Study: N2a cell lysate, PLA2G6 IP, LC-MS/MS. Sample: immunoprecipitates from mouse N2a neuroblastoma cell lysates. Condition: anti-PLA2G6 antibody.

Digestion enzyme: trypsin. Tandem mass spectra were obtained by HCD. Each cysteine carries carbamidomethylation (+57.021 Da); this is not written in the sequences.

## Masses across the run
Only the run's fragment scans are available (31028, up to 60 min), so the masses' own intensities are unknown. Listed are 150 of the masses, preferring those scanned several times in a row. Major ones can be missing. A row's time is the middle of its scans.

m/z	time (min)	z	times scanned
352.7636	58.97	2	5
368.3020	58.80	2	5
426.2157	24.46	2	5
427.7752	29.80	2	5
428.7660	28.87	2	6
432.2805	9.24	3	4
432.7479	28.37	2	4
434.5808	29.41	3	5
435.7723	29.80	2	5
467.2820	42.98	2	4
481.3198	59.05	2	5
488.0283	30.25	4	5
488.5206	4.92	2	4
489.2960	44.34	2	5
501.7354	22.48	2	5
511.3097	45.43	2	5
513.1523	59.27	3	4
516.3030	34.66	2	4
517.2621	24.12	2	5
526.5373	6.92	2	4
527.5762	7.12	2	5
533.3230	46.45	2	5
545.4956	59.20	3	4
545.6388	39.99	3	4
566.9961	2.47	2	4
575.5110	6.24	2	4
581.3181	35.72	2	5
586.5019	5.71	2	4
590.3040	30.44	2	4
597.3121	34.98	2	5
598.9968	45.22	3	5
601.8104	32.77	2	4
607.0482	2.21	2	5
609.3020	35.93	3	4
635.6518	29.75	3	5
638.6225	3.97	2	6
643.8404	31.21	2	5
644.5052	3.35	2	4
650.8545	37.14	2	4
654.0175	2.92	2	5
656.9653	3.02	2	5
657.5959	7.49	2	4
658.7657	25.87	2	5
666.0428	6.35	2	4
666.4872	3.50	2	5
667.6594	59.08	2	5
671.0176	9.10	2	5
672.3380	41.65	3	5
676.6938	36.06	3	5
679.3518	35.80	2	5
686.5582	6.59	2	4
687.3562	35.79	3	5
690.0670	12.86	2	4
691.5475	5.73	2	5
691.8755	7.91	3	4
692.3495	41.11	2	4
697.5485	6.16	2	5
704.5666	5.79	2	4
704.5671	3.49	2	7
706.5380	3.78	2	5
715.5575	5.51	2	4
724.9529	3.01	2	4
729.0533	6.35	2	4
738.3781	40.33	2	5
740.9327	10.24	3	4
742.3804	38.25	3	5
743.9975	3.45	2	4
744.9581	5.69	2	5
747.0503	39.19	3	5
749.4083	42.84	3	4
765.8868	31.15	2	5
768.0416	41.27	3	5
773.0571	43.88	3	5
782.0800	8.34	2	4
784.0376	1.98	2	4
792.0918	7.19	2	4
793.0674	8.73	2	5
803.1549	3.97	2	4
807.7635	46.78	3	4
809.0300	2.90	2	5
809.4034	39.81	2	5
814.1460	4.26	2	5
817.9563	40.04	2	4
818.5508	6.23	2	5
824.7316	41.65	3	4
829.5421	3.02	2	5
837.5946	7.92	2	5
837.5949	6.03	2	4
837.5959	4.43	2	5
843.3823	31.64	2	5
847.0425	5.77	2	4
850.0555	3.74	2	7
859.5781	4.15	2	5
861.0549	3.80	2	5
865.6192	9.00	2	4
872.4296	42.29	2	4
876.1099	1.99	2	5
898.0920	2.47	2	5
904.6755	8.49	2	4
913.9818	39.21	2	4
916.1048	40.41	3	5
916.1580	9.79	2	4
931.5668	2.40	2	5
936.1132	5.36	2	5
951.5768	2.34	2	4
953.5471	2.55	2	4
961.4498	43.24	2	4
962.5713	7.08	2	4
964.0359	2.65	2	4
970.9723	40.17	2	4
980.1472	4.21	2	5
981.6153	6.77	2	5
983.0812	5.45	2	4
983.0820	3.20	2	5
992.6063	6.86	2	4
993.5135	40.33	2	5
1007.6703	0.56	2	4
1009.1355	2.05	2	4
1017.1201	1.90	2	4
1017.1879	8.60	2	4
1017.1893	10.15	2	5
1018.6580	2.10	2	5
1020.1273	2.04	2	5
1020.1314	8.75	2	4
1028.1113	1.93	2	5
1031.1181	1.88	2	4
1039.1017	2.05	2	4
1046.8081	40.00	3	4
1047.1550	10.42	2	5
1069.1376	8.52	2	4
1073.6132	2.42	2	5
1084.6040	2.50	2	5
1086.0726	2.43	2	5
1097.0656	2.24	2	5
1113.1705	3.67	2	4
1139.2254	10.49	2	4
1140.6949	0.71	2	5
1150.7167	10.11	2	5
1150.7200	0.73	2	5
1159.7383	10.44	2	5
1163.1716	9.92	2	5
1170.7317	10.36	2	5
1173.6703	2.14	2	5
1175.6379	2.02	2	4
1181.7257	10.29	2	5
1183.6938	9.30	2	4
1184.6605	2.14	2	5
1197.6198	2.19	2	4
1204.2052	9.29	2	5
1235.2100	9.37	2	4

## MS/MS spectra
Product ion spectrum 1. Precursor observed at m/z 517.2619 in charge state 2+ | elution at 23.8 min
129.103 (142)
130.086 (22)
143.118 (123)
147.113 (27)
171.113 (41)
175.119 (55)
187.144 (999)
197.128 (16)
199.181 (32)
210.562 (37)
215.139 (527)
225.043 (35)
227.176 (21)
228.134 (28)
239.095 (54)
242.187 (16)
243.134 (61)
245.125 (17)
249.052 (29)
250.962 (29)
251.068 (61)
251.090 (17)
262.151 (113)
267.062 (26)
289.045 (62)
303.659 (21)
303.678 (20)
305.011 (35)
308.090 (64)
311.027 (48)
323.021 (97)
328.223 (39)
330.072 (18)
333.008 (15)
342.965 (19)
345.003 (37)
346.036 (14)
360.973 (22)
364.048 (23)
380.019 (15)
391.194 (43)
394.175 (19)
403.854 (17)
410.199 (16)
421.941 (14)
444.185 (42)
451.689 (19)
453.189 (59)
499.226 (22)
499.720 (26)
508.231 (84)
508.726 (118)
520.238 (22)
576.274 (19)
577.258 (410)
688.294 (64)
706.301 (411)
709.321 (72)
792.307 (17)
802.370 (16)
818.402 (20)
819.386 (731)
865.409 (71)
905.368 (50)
What each peak is:
175.119 y1
187.144 a2
197.128 b2-H2O
199.181 int(LL-CO)
215.139 b2
227.176 int(LL)
243.134 int(LE)
245.125 y2-NH3
262.151 y2
328.223 b3
391.194 y3
410.199 y7++
520.238 y4
577.258 y5
688.294 y6-H2O
706.301 y6
819.386 y7
Best match: TLLEGEESR - confident, 99%

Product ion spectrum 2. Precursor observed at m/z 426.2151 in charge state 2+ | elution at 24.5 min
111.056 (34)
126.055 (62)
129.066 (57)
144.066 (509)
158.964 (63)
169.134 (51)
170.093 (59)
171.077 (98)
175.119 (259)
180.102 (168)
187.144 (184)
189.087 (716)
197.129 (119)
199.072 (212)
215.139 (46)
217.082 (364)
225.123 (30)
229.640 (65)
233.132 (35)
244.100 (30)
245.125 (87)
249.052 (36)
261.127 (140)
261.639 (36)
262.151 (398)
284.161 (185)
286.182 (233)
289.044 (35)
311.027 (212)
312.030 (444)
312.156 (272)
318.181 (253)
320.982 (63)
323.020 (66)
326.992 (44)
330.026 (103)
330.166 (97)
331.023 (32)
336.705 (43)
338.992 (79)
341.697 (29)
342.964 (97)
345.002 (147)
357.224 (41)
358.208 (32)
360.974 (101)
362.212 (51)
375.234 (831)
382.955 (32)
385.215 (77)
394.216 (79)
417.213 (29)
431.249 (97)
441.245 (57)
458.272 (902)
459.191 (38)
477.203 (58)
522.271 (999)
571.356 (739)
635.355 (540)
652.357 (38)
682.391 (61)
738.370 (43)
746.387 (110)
What each peak is:
175.119 y1
187.144 int(TL-CO)
189.087 a2
197.129 int(TL-H2O)
199.072 b2-H2O
215.139 int(TL)
217.082 b2
229.640 y4-CH4SO++
233.132 int(LM(+15.99)-CO)
245.125 y2-NH3
261.127 int(LM(+15.99))
261.639 y4++
262.151 y2
286.182 y5-CH4SO++
312.156 b3-H2O
318.181 y5++
330.166 b3
357.224 y3-H2O
358.208 y3-NH3
375.234 y3
417.213 precursor-H2O++
458.272 y4-CH4SO
459.191 b4-H2O
477.203 b4
522.271 y4
571.356 y5-CH4SO
635.355 y5
Best match: DTLM(+15.99)ISR - probable, 90%

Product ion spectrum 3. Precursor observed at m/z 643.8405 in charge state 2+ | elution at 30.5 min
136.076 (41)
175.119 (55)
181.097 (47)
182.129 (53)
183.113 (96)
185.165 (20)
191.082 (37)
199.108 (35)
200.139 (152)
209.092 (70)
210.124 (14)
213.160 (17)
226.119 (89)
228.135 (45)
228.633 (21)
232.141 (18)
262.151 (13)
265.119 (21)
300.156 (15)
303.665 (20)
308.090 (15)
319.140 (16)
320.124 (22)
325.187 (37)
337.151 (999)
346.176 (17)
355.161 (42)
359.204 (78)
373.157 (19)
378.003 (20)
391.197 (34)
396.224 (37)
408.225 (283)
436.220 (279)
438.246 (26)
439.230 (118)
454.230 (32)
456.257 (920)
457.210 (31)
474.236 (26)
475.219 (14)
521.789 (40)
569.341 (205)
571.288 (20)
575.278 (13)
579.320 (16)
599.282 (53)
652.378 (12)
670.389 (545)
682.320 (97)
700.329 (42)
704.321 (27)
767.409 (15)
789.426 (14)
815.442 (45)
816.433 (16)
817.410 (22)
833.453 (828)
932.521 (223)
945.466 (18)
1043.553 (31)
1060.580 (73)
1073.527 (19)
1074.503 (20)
What each peak is:
136.076 immonium Y
175.119 y1
199.108 a2
200.139 int(QV-CO)
209.092 b2-H2O
226.119 int(PQ)
228.135 int(QV)
262.151 y2
265.119 int(YT)
325.187 int(PQV)
337.151 b3-H2O
355.161 b3
359.204 y3
391.197 int(QVY)
408.225 y7-H2O++
436.220 b4-H2O
438.246 y4-H2O
439.230 y4-NH3
454.230 b4
456.257 y4
521.789 y9-H2O++
569.341 y5
579.320 y10++
599.282 b5-H2O
652.378 y6-H2O
670.389 y6
700.329 b6-H2O
815.442 y7-H2O
816.433 y7-NH3
833.453 y7
932.521 y8
1043.553 y9-NH3
1060.580 y9
Best match: EPQVYTLPPSR - confident, 99%

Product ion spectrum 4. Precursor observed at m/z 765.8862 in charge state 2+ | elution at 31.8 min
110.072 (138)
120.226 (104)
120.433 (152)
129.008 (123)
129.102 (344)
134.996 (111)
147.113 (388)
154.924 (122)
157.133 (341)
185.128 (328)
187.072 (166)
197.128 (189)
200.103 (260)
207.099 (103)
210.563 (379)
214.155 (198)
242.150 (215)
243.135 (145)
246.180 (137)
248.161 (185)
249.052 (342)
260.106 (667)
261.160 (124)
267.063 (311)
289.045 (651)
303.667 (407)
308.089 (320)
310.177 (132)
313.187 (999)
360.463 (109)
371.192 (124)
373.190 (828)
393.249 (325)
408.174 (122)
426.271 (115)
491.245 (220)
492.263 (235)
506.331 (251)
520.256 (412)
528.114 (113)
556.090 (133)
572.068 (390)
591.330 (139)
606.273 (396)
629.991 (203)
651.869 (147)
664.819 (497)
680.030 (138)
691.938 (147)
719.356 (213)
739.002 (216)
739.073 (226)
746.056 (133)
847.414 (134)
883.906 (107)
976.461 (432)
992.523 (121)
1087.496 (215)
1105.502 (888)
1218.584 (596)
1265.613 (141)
What each peak is:
129.102 y1-H2O
147.113 y1
157.133 a2
185.128 b2
248.161 y2
313.187 b3
371.192 int(QLE)
426.271 b4
491.245 y4
606.273 y5
664.819 y11-H2O++
719.356 y6
847.414 y7
976.461 y8
1087.496 y9-H2O
1105.502 y9
1218.584 y10
Best match: IAQLEEQLDNETK - confident, 99%

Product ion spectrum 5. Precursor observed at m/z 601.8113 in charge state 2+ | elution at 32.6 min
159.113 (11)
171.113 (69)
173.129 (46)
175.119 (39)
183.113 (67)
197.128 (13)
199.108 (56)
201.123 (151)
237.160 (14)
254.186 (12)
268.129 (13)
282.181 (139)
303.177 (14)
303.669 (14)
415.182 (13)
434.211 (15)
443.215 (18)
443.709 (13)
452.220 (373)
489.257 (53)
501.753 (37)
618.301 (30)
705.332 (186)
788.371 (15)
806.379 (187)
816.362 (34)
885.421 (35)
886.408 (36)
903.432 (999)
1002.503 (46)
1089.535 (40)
What each peak is:
171.113 int(PT-CO)
173.129 a2
175.119 y1
183.113 b2-H2O
197.128 int(VP)
199.108 int(PT)
201.123 b2
282.181 b3-H2O
303.177 y2
415.182 int(PTSE)
443.215 y7-H2O++
443.709 y7-NH3++
452.220 y7++
489.257 y3
501.753 y8++
618.301 y4
705.332 y5
788.371 y6-H2O
806.379 y6
885.421 y7-H2O
886.408 y7-NH3
903.432 y7
1002.503 y8
1089.535 y9
Best match: LSVPTSEWQR - confident, 99%

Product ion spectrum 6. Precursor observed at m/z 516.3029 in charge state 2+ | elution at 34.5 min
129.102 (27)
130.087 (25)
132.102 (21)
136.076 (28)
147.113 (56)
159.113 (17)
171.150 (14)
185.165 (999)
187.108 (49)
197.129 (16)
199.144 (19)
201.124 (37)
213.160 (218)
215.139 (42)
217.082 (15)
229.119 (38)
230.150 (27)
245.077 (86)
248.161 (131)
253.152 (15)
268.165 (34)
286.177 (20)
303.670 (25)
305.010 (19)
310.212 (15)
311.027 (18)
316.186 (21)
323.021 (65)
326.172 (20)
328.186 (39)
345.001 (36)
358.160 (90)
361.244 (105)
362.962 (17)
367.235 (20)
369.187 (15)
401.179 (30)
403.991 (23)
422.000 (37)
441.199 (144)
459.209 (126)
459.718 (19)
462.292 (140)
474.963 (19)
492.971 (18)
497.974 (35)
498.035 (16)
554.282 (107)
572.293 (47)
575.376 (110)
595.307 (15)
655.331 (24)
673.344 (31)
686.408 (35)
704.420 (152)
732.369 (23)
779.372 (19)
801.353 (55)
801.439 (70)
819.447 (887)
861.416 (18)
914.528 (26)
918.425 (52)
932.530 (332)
What each peak is:
129.102 y1-H2O
130.087 y1-NH3
147.113 y1
185.165 a2
197.129 int(LT-H2O)
201.124 int(LD-CO)
213.160 b2
215.139 int(LT)
217.082 int(DE-CO)
229.119 int(LD)
230.150 y2-H2O
245.077 int(DE)
248.161 y2
316.186 int(TLT)
328.186 b3
358.160 int(LDE)
361.244 y3
459.209 int(DELT)
462.292 y4
575.376 y5
686.408 y6-H2O
704.420 y6
801.439 y7-H2O
819.447 y7
914.528 y8-H2O
932.530 y8
Best match: VLDELTLTK - confident, 99%

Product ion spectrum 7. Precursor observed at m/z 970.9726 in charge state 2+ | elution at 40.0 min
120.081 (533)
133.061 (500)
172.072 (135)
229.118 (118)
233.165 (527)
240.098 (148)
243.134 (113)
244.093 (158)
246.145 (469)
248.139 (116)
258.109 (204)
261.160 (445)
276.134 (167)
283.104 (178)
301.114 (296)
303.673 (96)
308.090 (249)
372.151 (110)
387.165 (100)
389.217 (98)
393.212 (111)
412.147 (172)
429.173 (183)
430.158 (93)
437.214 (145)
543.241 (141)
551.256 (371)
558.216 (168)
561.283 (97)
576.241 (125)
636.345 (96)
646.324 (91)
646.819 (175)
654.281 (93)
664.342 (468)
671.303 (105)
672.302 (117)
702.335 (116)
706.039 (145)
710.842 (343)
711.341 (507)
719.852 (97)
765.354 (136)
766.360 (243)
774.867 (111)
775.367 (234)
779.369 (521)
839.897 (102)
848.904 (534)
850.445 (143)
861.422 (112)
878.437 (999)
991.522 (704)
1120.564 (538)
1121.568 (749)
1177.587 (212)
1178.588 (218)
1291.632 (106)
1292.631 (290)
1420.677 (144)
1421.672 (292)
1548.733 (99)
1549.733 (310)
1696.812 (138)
What each peak is:
120.081 immonium F
133.061 y1
172.072 int(GN)
229.118 y2-NH3
233.165 int(FI-CO)
240.098 int(EQ-H2O)
243.134 int(LE)
244.093 int(NE)
246.145 y2
248.139 int(QF-CO)
258.109 int(EQ)
261.160 int(FI)
276.134 int(QF)
283.104 int(EGN-H2O)
301.114 int(EGN)
372.151 int(NEQ)
389.217 int(QFI)
393.212 y3
429.173 int(GNEQ)
430.158 int(EGNE)
437.214 b4
551.256 b5
636.345 a6
646.324 b12++
664.342 b6
710.842 b13++
711.341 b13++ M+1
766.360 b14-NH3++
774.867 b14++
779.369 b7
839.897 b15-NH3++
850.445 a8
878.437 b8
991.522 b9
1120.564 b10
1121.568 b10 M+1
1177.587 b11
1178.588 b11 M+1
1291.632 b12
1420.677 b13
1548.733 b14
Best match: LGEHNIDVLEGNEQFIN - confident, 99%

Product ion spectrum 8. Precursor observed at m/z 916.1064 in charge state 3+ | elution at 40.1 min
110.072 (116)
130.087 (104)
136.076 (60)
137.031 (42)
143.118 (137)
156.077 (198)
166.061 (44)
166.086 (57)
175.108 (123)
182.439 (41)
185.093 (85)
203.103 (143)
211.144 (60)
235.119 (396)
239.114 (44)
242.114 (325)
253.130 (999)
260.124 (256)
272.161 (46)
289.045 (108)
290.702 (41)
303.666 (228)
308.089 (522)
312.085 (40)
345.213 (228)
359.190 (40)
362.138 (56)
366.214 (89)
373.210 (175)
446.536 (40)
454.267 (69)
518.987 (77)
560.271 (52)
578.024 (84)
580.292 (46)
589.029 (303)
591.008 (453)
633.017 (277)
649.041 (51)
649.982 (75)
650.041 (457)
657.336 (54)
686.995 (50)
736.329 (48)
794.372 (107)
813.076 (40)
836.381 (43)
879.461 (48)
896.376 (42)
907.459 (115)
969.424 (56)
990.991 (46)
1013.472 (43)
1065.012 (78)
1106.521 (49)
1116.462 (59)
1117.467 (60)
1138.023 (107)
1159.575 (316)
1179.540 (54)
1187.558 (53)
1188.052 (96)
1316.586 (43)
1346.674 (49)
What each peak is:
110.072 immonium H
136.076 immonium Y
156.077 y1
175.108 a2
185.093 b2-H2O
203.103 b2
211.144 int(PI)
235.119 y2-H2O
239.114 int(TH)
242.114 b3-H2O
253.130 y2
260.124 b3
272.161 int(TGI)
345.213 a4
362.138 int(VM(+15.99)D)
366.214 y3
373.210 b4
454.267 b5-H2O
560.271 int(PIYEG)
580.292 y10++
657.336 y6
794.372 b16++
1138.023 y21++
1159.575 y10
1187.558 y22++
1188.052 y22++ M+1
Best match: TTGIVM(+15.99)DSGDGVTHTVPIYEGYALPH - probable, 90%

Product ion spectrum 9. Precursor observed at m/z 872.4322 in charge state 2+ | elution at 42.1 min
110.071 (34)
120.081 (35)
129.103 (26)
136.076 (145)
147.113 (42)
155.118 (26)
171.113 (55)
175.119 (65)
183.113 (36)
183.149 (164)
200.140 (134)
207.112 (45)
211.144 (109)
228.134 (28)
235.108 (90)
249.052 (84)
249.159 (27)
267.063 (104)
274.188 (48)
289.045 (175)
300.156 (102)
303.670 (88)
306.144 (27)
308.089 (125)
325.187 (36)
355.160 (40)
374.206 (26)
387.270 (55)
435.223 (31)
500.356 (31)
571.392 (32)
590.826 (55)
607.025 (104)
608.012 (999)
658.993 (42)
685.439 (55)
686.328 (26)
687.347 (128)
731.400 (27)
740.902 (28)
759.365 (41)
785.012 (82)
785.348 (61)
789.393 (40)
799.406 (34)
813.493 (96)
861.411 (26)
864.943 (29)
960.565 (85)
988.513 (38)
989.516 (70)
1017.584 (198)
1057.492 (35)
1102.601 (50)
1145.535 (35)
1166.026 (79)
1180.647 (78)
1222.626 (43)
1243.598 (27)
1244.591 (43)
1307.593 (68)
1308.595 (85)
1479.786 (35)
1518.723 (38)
What each peak is:
129.103 y1-H2O
136.076 immonium Y
147.113 y1
207.112 a2
235.108 b2
306.144 b3
687.347 y5
988.513 y8
Best match: YAASSYLSLTPEQWK - probable, 90%

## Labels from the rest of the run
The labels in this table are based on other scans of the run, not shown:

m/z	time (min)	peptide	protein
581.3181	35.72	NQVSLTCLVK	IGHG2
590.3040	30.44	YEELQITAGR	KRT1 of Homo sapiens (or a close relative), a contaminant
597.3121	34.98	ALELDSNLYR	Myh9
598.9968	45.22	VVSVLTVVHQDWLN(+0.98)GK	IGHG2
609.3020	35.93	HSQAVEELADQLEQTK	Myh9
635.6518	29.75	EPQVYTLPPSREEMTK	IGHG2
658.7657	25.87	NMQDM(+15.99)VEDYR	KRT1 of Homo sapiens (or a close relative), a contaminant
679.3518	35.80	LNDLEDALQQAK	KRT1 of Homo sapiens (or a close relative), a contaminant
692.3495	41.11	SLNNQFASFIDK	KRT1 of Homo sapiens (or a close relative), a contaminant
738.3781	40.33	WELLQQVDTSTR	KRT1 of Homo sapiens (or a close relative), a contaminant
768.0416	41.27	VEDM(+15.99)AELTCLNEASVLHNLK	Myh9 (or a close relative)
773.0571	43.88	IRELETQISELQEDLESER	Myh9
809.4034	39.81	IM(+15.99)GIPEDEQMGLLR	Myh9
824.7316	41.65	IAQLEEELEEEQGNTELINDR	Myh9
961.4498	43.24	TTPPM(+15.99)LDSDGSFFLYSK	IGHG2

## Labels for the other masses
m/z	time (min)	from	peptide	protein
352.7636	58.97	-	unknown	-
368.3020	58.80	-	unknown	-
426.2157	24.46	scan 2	DTLM(+15.99)ISR	-
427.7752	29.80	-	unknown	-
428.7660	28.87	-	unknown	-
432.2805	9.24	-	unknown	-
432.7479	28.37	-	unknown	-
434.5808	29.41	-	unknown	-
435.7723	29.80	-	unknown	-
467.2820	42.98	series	probably a PEG-type polymer or detergent, in a series with steps of C2H4O	-
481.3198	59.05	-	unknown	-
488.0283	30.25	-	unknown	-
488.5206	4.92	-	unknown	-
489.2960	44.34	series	probably a PEG-type polymer or detergent, in a series with steps of C2H4O	-
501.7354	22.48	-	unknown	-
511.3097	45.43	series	probably a PEG-type polymer or detergent, in a series with steps of C2H4O	-
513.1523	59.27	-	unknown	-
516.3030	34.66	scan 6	VLDELTLTK	KRT10 of Homo sapiens (or a close relative), a contaminant
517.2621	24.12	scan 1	TLLEGEESR	KRT1 of Homo sapiens (or a close relative), a contaminant
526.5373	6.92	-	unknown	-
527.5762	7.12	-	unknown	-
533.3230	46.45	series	probably a PEG-type polymer or detergent, in a series with steps of C2H4O	-
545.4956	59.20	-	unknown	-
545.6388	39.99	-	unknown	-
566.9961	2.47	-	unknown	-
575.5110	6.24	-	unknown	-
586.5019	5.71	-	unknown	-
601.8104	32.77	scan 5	LSVPTSEWQR	-
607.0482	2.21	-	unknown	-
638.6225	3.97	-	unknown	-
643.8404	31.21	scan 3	EPQVYTLPPSR	IGHG2
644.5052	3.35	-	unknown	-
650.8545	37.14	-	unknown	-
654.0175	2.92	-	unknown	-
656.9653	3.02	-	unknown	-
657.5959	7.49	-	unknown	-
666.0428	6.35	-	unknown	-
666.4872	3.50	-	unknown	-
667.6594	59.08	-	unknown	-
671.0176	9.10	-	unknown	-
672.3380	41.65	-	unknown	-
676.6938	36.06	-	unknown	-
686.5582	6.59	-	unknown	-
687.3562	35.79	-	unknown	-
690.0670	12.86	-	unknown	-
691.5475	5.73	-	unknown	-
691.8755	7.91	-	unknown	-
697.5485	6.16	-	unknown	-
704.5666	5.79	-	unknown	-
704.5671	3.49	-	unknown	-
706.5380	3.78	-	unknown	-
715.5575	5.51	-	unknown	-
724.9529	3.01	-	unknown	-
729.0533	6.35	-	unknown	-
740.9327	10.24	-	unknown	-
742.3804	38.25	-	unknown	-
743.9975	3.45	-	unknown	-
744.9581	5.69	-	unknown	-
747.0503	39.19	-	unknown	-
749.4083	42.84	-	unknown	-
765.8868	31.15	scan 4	IAQLEEQLDNETK	Myh9
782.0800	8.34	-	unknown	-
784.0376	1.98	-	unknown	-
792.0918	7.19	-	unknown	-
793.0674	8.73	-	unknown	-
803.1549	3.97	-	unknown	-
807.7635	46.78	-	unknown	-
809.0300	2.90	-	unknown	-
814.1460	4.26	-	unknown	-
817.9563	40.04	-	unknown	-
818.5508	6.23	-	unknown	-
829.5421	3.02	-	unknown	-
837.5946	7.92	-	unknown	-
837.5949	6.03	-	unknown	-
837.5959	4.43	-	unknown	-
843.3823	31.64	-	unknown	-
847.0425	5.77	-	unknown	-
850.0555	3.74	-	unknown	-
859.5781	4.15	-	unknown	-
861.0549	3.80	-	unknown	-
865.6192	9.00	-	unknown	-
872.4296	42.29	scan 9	YAASSYLSLTPEQWK	IGLC2
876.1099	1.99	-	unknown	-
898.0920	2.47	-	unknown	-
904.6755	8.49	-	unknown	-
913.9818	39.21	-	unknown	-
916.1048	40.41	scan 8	TTGIVM(+15.99)DSGDGVTHTVPIYEGYALPH	Actg1 (or a close relative)
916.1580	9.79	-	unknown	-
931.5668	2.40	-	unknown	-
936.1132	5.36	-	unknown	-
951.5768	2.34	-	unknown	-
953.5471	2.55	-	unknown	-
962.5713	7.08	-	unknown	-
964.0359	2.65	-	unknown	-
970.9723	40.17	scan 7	LGEHNIDVLEGNEQFIN	Trypsin (P00761) of Sus scrofa, a contaminant
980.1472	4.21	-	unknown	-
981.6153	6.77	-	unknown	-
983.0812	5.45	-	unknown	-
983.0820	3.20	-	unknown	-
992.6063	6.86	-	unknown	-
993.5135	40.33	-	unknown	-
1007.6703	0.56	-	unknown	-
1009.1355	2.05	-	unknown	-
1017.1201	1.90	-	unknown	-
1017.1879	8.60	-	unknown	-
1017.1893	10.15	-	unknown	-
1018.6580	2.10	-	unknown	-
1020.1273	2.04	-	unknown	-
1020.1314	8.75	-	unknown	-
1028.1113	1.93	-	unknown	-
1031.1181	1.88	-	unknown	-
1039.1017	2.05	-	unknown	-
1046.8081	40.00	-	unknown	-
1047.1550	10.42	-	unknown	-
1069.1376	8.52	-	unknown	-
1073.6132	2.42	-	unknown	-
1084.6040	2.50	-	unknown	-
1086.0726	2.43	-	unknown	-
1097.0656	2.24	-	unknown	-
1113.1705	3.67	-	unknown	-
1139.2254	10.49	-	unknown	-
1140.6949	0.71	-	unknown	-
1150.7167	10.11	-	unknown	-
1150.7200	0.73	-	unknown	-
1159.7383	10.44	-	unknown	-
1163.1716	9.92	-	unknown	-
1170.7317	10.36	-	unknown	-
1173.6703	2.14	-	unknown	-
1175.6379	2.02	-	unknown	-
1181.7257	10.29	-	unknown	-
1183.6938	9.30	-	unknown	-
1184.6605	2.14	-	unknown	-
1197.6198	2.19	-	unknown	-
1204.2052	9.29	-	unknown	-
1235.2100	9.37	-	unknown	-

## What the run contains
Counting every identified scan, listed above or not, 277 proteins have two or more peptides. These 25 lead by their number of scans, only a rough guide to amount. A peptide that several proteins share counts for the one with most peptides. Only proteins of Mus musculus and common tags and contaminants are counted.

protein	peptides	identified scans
Myosin-9 (Myh9, Q8VDD5)	185	637
Plectin (Plec, Q9QXS1)	324	531
Myosin-10 (Myh10, Q61879)	134	289
Keratin, type II cytoskeletal 1 (KRT1, P04264, Homo sapiens), a common contaminant	76	236
Keratin, type I cytoskeletal 9 (KRT9, P35527, Homo sapiens), a common contaminant	58	149
Keratin, type I cytoskeletal 10 (KRT10, P13645, Homo sapiens), a common contaminant	53	124
Actin, cytoplasmic 2 (Actg1, P63260)	33	106
Spectrin alpha chain, non-erythrocytic 1 (Sptan1, P16546)	92	100
Keratin, type II cytoskeletal 2 epidermal (KRT2, P35908, Homo sapiens), a common contaminant	51	99
Trypsin (P00761, Sus scrofa), a common contaminant	12	92
Unconventional myosin-Ib (Myo1b, P46735)	56	84
Spectrin beta chain, non-erythrocytic 1 (Sptbn1, Q62261)	73	83
Albumin (ALB, P02769, Bos taurus), a common contaminant	53	83
Protein PRRC2A (Prrc2a, Q7TSC1)	56	69
Unconventional myosin-Ic (Myo1c, Q9WTI7)	52	67
Microtubule-associated protein 1B (Map1b, P14873)	58	65
Vimentin (Vim, P20152)	36	64
IgG2 (IGHG2, A0A4E9G461)	16	64
Unconventional myosin-XVIIIa (Myo18a, Q9JMH9)	54	63
Nestin (Nes, Q6P5H2)	52	63
Unconventional myosin-Va (Myo5a, Q99104)	50	53
Cytoplasmic dynein 1 heavy chain 1 (Dync1h1, Q9JHU4)	50	50
Heat shock protein HSP 90-beta (Hsp90ab1, P11499)	34	48
85/88 kDa calcium-independent phospholipase A2 (Pla2g6, P97819)	31	46
Keratin, type II cytoskeletal 5 (KRT5, P13647, Homo sapiens), a common contaminant	28	45